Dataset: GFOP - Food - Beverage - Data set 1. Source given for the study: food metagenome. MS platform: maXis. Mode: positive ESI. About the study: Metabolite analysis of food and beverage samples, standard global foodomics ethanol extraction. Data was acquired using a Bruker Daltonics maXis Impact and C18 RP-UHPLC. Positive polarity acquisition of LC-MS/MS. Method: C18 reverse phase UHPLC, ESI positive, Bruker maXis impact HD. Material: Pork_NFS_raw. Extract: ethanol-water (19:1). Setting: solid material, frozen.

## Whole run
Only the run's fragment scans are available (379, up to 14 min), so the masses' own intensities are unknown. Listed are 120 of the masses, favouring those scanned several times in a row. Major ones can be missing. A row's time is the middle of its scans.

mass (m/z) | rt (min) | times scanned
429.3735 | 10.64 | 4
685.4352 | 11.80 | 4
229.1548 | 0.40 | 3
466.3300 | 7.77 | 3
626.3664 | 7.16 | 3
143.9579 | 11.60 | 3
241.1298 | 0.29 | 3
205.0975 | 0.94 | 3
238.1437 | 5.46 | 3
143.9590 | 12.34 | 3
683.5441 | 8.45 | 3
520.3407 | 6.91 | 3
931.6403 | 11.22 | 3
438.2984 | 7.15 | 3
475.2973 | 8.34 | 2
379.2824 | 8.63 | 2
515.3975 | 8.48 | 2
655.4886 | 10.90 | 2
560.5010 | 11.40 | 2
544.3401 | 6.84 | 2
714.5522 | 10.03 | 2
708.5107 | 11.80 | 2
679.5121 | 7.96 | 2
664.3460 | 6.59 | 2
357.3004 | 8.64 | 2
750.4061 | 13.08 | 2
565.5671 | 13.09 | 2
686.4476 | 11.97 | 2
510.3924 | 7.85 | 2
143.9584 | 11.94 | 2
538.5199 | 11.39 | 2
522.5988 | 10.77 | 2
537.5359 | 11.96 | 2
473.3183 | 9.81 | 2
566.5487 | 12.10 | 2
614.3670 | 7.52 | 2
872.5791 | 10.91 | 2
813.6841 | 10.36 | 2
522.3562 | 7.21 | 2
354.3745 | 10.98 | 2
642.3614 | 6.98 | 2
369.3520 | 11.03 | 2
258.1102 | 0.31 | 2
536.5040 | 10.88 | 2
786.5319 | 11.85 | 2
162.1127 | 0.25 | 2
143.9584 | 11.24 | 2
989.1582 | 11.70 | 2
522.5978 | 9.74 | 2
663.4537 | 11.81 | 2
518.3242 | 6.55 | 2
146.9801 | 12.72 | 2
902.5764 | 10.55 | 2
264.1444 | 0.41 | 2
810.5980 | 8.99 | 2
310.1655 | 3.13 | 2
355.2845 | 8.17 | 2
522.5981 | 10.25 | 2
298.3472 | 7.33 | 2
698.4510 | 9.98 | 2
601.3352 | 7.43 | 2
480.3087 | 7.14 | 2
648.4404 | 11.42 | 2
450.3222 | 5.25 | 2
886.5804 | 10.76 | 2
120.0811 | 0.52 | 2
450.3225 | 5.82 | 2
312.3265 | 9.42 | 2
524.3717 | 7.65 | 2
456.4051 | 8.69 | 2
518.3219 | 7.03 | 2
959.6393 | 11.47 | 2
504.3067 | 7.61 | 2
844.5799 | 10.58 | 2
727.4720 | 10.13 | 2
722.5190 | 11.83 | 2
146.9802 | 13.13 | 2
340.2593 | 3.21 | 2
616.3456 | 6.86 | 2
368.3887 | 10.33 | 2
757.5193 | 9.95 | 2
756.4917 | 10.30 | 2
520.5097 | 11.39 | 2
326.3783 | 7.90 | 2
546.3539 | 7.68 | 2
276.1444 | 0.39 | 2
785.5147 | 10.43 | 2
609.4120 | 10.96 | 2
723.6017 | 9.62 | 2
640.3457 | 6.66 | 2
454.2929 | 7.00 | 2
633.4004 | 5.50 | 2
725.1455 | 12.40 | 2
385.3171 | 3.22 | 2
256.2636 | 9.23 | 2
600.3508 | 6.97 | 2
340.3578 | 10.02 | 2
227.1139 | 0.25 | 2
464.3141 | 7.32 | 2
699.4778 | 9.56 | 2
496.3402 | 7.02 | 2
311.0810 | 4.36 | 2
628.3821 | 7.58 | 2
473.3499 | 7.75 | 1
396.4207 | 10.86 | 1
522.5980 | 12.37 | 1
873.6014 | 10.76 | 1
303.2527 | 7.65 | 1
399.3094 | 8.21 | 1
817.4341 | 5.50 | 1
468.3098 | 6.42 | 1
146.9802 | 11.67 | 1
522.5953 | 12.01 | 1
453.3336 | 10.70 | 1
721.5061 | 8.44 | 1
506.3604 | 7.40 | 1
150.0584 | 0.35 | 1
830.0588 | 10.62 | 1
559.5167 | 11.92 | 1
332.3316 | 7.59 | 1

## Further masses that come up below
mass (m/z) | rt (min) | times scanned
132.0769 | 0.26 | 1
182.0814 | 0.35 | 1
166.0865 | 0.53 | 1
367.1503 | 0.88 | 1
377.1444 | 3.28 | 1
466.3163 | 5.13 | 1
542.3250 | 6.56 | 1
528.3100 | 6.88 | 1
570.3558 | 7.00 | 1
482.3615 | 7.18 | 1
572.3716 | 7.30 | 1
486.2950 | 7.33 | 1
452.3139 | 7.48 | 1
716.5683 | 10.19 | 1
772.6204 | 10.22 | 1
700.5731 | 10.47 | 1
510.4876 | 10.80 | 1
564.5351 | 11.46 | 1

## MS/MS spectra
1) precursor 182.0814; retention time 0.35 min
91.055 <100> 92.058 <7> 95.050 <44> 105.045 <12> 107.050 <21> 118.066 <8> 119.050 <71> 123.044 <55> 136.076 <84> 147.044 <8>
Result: [M+H]+ of Tyrosine (C9H11NO3); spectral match. NC(Cc1ccc(O)cc1)C(=O)O.
Annotated peaks:
  91.055 C7H7+ benzyl/tropylium
  95.050 C6H7O+ loss of C3H5NO2
  107.050 C7H7O+ hydroxybenzyl
  118.066 C8H8N+ loss of CH2O2 + H2O
  119.050 C8H7O+ loss of CH5NO2
  123.044 C7H7O2+ loss of C2H5NO
  136.076 C8H10NO+ tyrosine immonium
  147.044 C9H7O2+ loss of H2O + NH3

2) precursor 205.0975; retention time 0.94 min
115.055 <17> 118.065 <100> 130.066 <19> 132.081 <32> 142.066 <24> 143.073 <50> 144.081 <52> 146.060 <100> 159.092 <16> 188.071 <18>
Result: Putatively Tryptophan (C11H12N2O2, [M+H]+): c1ccc2c(CC(N)C(=O)O)c[nH]c2c1 A positional isomer or stereoisomer could give the same spectrum.
Annotated peaks:
  115.055 C9H7+ loss of C2H6N2O2
  118.065 C8H8N+ loss of C3H5NO2
  130.066 C9H8N+ indolylmethyl (quinolinium)
  132.081 C9H10N+ loss of C2H3NO2
  142.066 C10H8N+ loss of CH5NO2
  143.073 C10H9N+•
  144.081 C10H10N+ loss of CH3NO2
  146.060 C9H8NO+ loss of C2H5NO
  159.092 C10H11N2+ tryptophan immonium
  188.071 C11H10NO2+ loss of NH3

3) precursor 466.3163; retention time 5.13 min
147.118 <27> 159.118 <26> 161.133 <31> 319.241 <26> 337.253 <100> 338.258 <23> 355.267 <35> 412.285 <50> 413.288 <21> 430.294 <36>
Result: Tentatively glycocholic acid, CC(CCC(=O)NCC(=O)O)C1CCC2C3C(O)CC4CC(O)CCC4(C)C3CC(O)C12C (C26H43NO6, [M+H]+). A better scan would help confirm this. (p = 0.67).
Annotated peaks:
  147.118 C11H15+
  159.118 C12H15+
  161.133 C12H17+
  337.253 C24H33O+
  412.285 C26H38NO3+ loss of 3 H2O
Ranked candidates for C26H43NO6 [M+H]+:
  glycocholic acid, CC(CCC(=O)NCC(=O)O)C1CCC2C3C(O)CC4CC(O)CCC4(C)C3CC(O)C12C, p=67%
  CC(CCC(=O)NCC(=O)O)C1CCC2C3(O)CCC4CC(O)CCC4(C)C3CC(O)C12C, p=5%
  other, p=28%

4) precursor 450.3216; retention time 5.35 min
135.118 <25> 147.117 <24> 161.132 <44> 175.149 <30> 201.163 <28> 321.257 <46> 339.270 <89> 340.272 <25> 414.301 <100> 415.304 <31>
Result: [M+H]+ of C26H43NO5: Glycoursodeoxycholic acid, CC(CCC(=O)NCC(=O)O)C1CCC2C3C(O)CC4CC(O)CCC4(C)C3CCC12C, or an isomer much like it. (p = 0.99). Class: Steroids and steroid derivatives.
Annotated peaks:
  135.118 C10H15+
  147.117 C11H15+
  161.132 C12H17+
  175.149 C13H19+
  339.270 C24H35O+
  414.301 C26H40NO3+ loss of 2 H2O
Ranked candidates for C26H43NO5 [M+H]+:
  Glycoursodeoxycholic acid, CC(CCC(=O)NCC(=O)O)C1CCC2C3C(O)CC4CC(O)CCC4(C)C3CCC12C, p=42%
  glycodeoxycholic acid, CC(CCC(=O)NCC(=O)O)C1CCC2C3CCC4CC(O)CCC4(C)C3CC(O)C12C, p=3%
  other, p=55%

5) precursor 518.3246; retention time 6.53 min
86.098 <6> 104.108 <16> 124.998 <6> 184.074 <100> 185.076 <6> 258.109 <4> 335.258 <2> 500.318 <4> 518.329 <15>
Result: LPC 18:3, C26H48NO7P, [M+H]+; lysophosphatidylcholine by its class-specific fragments. Double-bond position and branching are not determined.
Annotated peaks:
  104.108 C5H14NO+
  184.074 C5H15NO4P+
  518.329 precursor

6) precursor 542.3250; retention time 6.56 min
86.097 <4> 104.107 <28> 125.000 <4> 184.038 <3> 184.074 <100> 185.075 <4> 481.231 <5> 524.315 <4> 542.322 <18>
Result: lysophosphatidylcholine; LPC 20:5; C28H48NO7P; [M+H]+.
Annotated peaks:
  104.107 C5H14NO+
  184.074 C5H15NO4P+
  524.315 C28H47NO6P+ loss of H2O
  542.322 precursor

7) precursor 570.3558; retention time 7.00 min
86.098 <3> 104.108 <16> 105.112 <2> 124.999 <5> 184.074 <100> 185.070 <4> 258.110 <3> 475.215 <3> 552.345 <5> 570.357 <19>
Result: Level 3: LPC 22:5 | C30H52NO7P | [M+H]+. The chain is known only by its carbons and double bonds.
Annotated peaks:
  104.108 C5H14NO+
  184.074 C5H15NO4P+
  552.345 C30H51NO6P+ loss of H2O
  570.357 precursor

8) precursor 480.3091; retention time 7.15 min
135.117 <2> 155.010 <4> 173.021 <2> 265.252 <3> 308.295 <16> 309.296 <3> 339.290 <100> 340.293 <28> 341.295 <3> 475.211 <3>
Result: Level 3: LPE 18:1 | C23H46NO7P | [M+H]+. Double-bond position and branching are not determined.
Annotated peaks:
  308.295 C20H38NO+ loss of C3H9O6P
  339.290 C21H39O3+ loss of C2H8NO4P

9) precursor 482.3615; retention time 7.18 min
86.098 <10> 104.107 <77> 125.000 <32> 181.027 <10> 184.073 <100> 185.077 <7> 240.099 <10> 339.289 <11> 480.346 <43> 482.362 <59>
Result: C24H52NO6P, [M+H]+: LPC O-16:0 or an isomer (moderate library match).
Annotated peaks:
  104.107 C5H14NO+
  125.000 C2H6O4P+
  184.073 C5H15NO4P+
  482.362 precursor

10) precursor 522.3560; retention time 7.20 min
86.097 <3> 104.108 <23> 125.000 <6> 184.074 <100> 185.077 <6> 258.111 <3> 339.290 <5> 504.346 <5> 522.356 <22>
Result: lysophosphatidylcholine; LPC 18:1; C26H52NO7P; [M+H]+.
Annotated peaks:
  104.108 C5H14NO+
  125.000 C2H6O4P+
  184.074 C5H15NO4P+
  339.290 C21H39O3+ loss of C5H14NO4P
  504.346 C26H51NO6P+ loss of H2O
  522.356 precursor

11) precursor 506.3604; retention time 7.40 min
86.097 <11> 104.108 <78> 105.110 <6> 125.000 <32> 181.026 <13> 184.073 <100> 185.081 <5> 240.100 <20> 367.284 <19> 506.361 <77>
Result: Tentatively the lipid LPC O-18:2 (C26H52NO6P, [M+H]+). (p = 0.51).
Annotated peaks:
  86.097 C5H12N+
  104.108 C5H14NO+
  125.000 C2H6O4P+
  181.026 C5H10O5P+
  184.073 C5H15NO4P+
  240.100 C8H19NO5P+
  506.361 precursor

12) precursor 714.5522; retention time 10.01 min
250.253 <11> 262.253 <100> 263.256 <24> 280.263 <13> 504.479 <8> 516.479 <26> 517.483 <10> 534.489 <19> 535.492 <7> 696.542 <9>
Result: Tentatively the lipid HexCer 34:2;O3 (C40H75NO9, [M+H]+). (p = 0.53).
Annotated peaks:
  250.253 C17H32N+
  262.253 C18H32N+
  280.263 C18H34NO+
  504.479 C33H62NO2+
  516.479 C34H62NO2+ loss of C6H14O7
  534.489 C34H64NO3+ loss of C6H12O6
  696.542 C40H74NO8+ loss of H2O

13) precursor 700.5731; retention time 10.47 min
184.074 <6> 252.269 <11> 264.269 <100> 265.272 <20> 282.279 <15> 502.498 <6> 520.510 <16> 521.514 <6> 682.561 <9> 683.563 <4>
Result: Lipid: HexCer 18:1;O2/16:0 (C40H77NO8, [M+H]+). Double-bond positions are not determined.
Annotated peaks:
  252.269 C17H34N+
  264.269 C18H34N+
  282.279 C18H36NO+
  502.498 C34H64NO+ loss of C6H14O7
  520.510 C34H66NO2+ loss of C6H12O6
  682.561 C40H76NO7+ loss of H2O

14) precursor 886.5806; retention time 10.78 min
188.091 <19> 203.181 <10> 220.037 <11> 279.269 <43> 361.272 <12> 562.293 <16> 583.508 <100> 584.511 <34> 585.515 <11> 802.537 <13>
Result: [M+H]+ of C47H84NO12P; a weak lead is CCCCCC=CCC=CCC=CCC=CCCCC(=O)OC(COC=CCCCCCCCCCCCCCC)COP(=O)(O)OCCNCC1(O)OCC(O)C(O)C1O or something close to it. (p = 0.67).
Annotated peaks:
  188.091 C8H14NO4+
  220.037 C7H11NO5P+
  279.269 C19H35O+
  562.293 C27H47O10P+•
  583.508 C39H67O3+
  802.537 C43H79O11P+•

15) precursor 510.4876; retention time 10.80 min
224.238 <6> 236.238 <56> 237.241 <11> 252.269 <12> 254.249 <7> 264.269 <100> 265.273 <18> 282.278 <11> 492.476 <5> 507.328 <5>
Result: ceramide; Cer 32:1;O2; C32H63NO3; [M+H]+.
Annotated peaks:
  224.238 C15H30N+
  236.238 C16H30N+
  252.269 C17H34N+
  254.249 C16H32NO+
  264.269 C18H34N+

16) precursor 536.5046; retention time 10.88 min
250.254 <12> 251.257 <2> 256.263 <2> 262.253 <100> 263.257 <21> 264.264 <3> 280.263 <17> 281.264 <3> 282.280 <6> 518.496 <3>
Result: Tentatively the lipid Cer 34:2;O2 (C34H65NO3, [M+H]+). (p = 0.54).
Annotated peaks:
  250.254 C17H32N+
  262.253 C18H32N+
  282.280 C18H36NO+

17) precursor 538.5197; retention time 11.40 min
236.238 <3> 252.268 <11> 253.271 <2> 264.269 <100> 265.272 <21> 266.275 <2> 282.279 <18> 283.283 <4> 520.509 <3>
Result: ceramide; Cer 18:1;O2/16:0; C34H67NO3; [M+H]+. Double-bond positions are not determined.
Annotated peaks:
  252.268 C17H34N+
  264.269 C18H34N+

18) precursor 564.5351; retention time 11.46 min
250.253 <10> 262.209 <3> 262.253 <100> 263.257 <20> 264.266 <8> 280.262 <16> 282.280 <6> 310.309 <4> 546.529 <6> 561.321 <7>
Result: Tentatively the lipid Cer 36:2;O2 (C36H69NO3, [M+H]+). A better scan would help confirm this. (p = 0.54).
Annotated peaks:
  250.253 C17H32N+
  262.253 C18H32N+
  282.280 C18H36NO+

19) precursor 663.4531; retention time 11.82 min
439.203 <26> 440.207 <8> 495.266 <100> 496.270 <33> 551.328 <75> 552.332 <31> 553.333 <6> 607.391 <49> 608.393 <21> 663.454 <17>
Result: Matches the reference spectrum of Tris(2,4-di-tert-butylphenyl)phosphate. Formula C42H63O4P, ion [M+H]+, structure CC(C)(C)c1ccc(OP(=O)(Oc2ccc(C(C)(C)C)cc2C(C)(C)C)Oc2ccc(C(C)(C)C)cc2C(C)(C)C)c(C(C)(C)C)c1. Regioisomers cannot be ruled out by MS2.
Annotated peaks:
  439.203 C26H32O4P+
  495.266 C30H40O4P+ loss of C12H24
  551.328 C34H48O4P+ loss of C8H16
  607.391 C38H56O4P+ loss of C4H8
  663.454 precursor

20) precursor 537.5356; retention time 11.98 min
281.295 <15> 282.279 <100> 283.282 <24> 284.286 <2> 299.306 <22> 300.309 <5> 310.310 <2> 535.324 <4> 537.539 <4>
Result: [M+H]+ of C34H68N2O2; a weak lead is N-[2-(hexadecanoylamino)ethyl]hexadecanamide, CCCCCCCCCCCCCCCC(=O)NCCNC(=O)CCCCCCCCCCCCCCC or something close to it. (p = 0.68).
Annotated peaks:
  281.295 C18H37N2+
  282.279 C18H36NO+
  299.306 C18H39N2O+
  537.539 precursor

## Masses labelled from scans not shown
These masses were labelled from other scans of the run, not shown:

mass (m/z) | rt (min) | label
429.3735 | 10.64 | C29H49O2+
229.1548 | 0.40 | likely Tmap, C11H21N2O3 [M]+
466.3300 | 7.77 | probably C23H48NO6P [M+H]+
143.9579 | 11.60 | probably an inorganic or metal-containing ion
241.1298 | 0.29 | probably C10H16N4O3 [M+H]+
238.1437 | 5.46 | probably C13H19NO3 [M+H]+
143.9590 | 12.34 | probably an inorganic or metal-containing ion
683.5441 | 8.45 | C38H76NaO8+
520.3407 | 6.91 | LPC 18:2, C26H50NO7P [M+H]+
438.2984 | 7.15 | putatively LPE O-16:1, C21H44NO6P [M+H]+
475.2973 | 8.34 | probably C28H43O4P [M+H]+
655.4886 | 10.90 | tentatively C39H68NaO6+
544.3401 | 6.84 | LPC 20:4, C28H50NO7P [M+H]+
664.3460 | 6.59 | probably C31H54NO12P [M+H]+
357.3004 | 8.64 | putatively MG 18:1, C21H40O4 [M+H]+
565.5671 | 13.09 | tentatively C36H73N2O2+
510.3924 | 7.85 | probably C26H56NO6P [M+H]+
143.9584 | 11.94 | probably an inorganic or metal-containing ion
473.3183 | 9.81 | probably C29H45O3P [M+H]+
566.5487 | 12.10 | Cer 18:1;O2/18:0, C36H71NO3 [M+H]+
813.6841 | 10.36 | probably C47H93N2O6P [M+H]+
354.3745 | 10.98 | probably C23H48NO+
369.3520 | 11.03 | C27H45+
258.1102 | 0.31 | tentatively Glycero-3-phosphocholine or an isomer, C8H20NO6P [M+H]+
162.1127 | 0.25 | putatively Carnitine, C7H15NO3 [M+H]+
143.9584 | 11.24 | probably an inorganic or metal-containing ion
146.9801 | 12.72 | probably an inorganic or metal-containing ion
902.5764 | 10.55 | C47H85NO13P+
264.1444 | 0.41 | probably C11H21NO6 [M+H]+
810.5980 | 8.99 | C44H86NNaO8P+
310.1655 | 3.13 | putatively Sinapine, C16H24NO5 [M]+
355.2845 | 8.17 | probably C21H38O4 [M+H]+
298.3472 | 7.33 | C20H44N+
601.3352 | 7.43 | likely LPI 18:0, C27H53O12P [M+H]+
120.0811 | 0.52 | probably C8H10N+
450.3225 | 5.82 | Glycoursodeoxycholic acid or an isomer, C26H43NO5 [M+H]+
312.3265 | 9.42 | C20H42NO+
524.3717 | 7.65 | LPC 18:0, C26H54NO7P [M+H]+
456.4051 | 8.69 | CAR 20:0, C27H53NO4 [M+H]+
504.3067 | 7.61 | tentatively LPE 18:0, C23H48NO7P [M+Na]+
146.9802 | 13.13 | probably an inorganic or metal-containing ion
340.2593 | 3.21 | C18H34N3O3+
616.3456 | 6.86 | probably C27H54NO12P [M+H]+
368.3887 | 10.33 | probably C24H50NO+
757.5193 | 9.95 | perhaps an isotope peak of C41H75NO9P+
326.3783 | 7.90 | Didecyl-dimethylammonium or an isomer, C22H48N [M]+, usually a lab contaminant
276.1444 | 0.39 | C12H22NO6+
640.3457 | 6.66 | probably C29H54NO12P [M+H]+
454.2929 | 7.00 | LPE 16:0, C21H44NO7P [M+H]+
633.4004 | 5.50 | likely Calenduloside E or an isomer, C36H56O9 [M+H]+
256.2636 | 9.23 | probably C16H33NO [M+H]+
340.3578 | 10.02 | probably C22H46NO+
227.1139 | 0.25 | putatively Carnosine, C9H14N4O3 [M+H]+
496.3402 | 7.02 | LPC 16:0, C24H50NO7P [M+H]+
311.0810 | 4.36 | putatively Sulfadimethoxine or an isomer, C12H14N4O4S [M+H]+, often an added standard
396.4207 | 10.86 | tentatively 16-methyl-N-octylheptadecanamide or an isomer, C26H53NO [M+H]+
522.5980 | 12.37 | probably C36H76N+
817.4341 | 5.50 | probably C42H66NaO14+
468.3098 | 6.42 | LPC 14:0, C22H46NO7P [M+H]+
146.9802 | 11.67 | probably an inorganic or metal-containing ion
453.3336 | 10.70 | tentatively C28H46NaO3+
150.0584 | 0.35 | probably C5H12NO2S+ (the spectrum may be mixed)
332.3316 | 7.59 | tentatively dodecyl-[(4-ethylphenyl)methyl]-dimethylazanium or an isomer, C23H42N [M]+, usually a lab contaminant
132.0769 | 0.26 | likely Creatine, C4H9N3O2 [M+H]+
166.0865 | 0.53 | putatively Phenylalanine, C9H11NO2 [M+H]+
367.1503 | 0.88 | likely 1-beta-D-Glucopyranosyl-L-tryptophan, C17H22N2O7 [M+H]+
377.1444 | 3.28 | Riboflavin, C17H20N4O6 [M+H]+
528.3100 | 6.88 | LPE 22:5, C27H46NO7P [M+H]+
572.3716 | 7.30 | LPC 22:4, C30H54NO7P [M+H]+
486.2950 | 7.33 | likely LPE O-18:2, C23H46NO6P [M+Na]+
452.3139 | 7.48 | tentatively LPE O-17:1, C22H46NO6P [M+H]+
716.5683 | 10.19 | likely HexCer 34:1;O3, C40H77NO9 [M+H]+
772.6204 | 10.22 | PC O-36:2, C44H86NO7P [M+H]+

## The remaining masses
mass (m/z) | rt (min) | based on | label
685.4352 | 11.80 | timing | probably [M+Na]+ of the molecule that gives 663.4537 (putatively Tris(2,4-di-tert-butylphenyl)phosphate), usually a lab contaminant
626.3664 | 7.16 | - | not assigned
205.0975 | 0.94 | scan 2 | putatively Tryptophan, C11H12N2O2 [M+H]+
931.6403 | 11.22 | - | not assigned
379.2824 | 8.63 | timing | probably [M+Na]+ of the molecule that gives 357.3004 (putatively MG 18:1)
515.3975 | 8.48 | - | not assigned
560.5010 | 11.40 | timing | probably [M+Na]+ of the molecule that gives 538.5199 (Cer 18:1;O2/16:0)
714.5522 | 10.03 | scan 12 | tentatively HexCer 34:2;O3, C40H75NO9 [M+H]+
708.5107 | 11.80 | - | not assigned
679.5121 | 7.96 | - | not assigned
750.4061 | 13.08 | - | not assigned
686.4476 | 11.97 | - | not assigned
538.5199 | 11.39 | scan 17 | Cer 18:1;O2/16:0, C34H67NO3 [M+H]+
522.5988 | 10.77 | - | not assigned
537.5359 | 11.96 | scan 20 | tentatively N-[2-(hexadecanoylamino)ethyl]hexadecanamide or an isomer, C34H68N2O2 [M+H]+, usually a lab contaminant
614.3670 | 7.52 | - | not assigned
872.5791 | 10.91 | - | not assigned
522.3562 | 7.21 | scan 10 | LPC 18:1, C26H52NO7P [M+H]+
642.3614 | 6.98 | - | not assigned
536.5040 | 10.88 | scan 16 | tentatively Cer 34:2;O2, C34H65NO3 [M+H]+
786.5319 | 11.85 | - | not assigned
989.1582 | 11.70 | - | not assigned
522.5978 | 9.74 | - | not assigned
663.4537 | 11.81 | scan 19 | putatively Tris(2,4-di-tert-butylphenyl)phosphate, C42H63O4P [M+H]+, usually a lab contaminant
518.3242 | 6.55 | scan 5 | LPC 18:3, C26H48NO7P [M+H]+
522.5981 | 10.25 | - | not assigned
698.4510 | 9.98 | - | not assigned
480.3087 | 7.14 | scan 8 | LPE 18:1, C23H46NO7P [M+H]+
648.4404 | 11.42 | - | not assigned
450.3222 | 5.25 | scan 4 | Glycoursodeoxycholic acid or an isomer, C26H43NO5 [M+H]+
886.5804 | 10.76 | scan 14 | tentatively CCCCCC=CCC=CCC=CCC=CCCCC(=O)OC(COC=CCCCCCCCCCCCCCC)COP(=O)(O)OCCNCC1(O)OCC(O)C(O)C1O or an isomer, C47H84NO12P [M+H]+
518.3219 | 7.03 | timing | probably [M+Na]+ of the molecule that gives 496.3402 (LPC 16:0)
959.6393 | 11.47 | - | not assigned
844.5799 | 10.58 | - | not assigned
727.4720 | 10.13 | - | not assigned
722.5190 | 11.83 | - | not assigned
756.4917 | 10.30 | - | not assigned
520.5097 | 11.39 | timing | probably [M+H-H2O]+ of the molecule that gives 538.5199 (Cer 18:1;O2/16:0)
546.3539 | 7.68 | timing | probably [M+Na]+ of the molecule that gives 524.3717 (LPC 18:0)
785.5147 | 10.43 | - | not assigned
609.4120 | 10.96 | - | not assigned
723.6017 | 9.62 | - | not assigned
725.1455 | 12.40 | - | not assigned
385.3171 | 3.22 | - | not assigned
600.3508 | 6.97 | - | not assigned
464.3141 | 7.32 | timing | probably [M+H]+ of the molecule that gives 486.2950 (likely LPE O-18:2)
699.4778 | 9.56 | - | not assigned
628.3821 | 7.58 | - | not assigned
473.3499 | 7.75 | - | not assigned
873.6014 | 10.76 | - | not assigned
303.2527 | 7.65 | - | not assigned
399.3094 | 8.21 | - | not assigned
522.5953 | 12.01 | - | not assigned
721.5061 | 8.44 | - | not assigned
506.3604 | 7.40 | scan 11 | tentatively LPC O-18:2, C26H52NO6P [M+H]+
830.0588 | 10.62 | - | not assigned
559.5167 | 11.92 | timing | probably [M+Na]+ of the molecule that gives 537.5359 (tentatively N-[2-(hexadecanoylamino)ethyl]hexadecanamide or an isomer), usually a lab contaminant
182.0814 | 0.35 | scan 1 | putatively Tyrosine, C9H11NO3 [M+H]+
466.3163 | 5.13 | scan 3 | tentatively glycocholic acid, C26H43NO6 [M+H]+
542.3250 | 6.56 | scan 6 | LPC 20:5, C28H48NO7P [M+H]+
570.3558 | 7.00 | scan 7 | LPC 22:5, C30H52NO7P [M+H]+
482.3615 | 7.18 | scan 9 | tentatively LPC O-16:0 or an isomer, C24H52NO6P [M+H]+
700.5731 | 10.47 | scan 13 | HexCer 18:1;O2/16:0, C40H77NO8 [M+H]+
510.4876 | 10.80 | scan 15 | Cer 32:1;O2, C32H63NO3 [M+H]+
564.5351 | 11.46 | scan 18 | tentatively Cer 36:2;O2, C36H69NO3 [M+H]+

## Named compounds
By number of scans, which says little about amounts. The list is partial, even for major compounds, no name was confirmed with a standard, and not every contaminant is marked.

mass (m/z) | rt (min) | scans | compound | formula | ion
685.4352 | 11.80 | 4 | putatively Tris(2,4-di-tert-butylphenyl)phosphate, usually a lab contaminant | C42H63O4P | probably [M+Na]+
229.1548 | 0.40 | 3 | likely Tmap | C11H21N2O3 | [M]+
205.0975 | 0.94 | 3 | putatively Tryptophan | C11H12N2O2 | [M+H]+
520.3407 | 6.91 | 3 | LPC 18:2 | C26H50NO7P | [M+H]+
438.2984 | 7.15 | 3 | putatively LPE O-16:1 | C21H44NO6P | [M+H]+
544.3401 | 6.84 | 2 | LPC 20:4 | C28H50NO7P | [M+H]+
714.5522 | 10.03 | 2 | tentatively HexCer 34:2;O3 | C40H75NO9 | [M+H]+
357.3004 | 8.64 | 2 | putatively MG 18:1 | C21H40O4 | [M+H]+
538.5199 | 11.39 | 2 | Cer 18:1;O2/16:0 | C34H67NO3 | [M+H]+
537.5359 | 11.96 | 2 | tentatively N-[2-(hexadecanoylamino)ethyl]hexadecanamide or an isomer, usually a lab contaminant | C34H68N2O2 | [M+H]+
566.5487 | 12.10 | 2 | Cer 18:1;O2/18:0 | C36H71NO3 | [M+H]+
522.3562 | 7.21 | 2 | LPC 18:1 | C26H52NO7P | [M+H]+
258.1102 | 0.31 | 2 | tentatively Glycero-3-phosphocholine or an isomer | C8H20NO6P | [M+H]+
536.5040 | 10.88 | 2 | tentatively Cer 34:2;O2 | C34H65NO3 | [M+H]+
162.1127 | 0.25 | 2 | putatively Carnitine | C7H15NO3 | [M+H]+
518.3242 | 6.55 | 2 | LPC 18:3 | C26H48NO7P | [M+H]+
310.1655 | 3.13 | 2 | putatively Sinapine | C16H24NO5 | [M]+
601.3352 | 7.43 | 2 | likely LPI 18:0 | C27H53O12P | [M+H]+
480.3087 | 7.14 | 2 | LPE 18:1 | C23H46NO7P | [M+H]+
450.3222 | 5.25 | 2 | Glycoursodeoxycholic acid or an isomer | C26H43NO5 | [M+H]+
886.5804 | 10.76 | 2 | tentatively CCCCCC=CCC=CCC=CCC=CCCCC(=O)OC(COC=CCCCCCCCCCCCCCC)COP(=O)(O)OCCNCC1(O)OCC(O)C(O)C1O or an isomer | C47H84NO12P | [M+H]+
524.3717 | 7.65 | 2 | LPC 18:0 | C26H54NO7P | [M+H]+
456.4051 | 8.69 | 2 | CAR 20:0 | C27H53NO4 | [M+H]+
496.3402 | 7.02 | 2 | LPC 16:0 | C24H50NO7P | [M+H]+
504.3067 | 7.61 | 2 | tentatively LPE 18:0 | C23H48NO7P | [M+Na]+
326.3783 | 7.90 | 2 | Didecyl-dimethylammonium or an isomer, usually a lab contaminant | C22H48N | [M]+
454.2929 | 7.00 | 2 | LPE 16:0 | C21H44NO7P | [M+H]+
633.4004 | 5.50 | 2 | likely Calenduloside E or an isomer | C36H56O9 | [M+H]+
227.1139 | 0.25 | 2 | putatively Carnosine | C9H14N4O3 | [M+H]+
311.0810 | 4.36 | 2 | putatively Sulfadimethoxine or an isomer, often an added standard | C12H14N4O4S | [M+H]+
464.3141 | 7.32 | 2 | likely LPE O-18:2 | C23H46NO6P | probably [M+H]+
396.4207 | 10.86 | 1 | tentatively 16-methyl-N-octylheptadecanamide or an isomer | C26H53NO | [M+H]+
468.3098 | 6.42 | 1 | LPC 14:0 | C22H46NO7P | [M+H]+
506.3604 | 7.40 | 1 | tentatively LPC O-18:2 | C26H52NO6P | [M+H]+
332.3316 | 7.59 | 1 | tentatively dodecyl-[(4-ethylphenyl)methyl]-dimethylazanium or an isomer, usually a lab contaminant | C23H42N | [M]+
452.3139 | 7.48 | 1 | tentatively LPE O-17:1 | C22H46NO6P | [M+H]+
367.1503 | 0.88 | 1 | likely 1-beta-D-Glucopyranosyl-L-tryptophan | C17H22N2O7 | [M+H]+
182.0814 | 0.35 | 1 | putatively Tyrosine | C9H11NO3 | [M+H]+
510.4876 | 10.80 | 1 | Cer 32:1;O2 | C32H63NO3 | [M+H]+
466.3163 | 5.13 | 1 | tentatively glycocholic acid | C26H43NO6 | [M+H]+
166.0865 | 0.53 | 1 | putatively Phenylalanine | C9H11NO2 | [M+H]+
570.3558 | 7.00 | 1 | LPC 22:5 | C30H52NO7P | [M+H]+
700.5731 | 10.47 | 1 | HexCer 18:1;O2/16:0 | C40H77NO8 | [M+H]+
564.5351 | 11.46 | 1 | tentatively Cer 36:2;O2 | C36H69NO3 | [M+H]+
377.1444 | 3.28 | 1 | Riboflavin | C17H20N4O6 | [M+H]+
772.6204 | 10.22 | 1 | PC O-36:2 | C44H86NO7P | [M+H]+
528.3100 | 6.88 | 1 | LPE 22:5 | C27H46NO7P | [M+H]+
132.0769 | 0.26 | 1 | likely Creatine | C4H9N3O2 | [M+H]+
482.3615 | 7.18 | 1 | tentatively LPC O-16:0 or an isomer | C24H52NO6P | [M+H]+
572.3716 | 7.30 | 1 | LPC 22:4 | C30H54NO7P | [M+H]+
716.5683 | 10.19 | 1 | likely HexCer 34:1;O3 | C40H77NO9 | [M+H]+
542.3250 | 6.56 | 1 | LPC 20:5 | C28H48NO7P | [M+H]+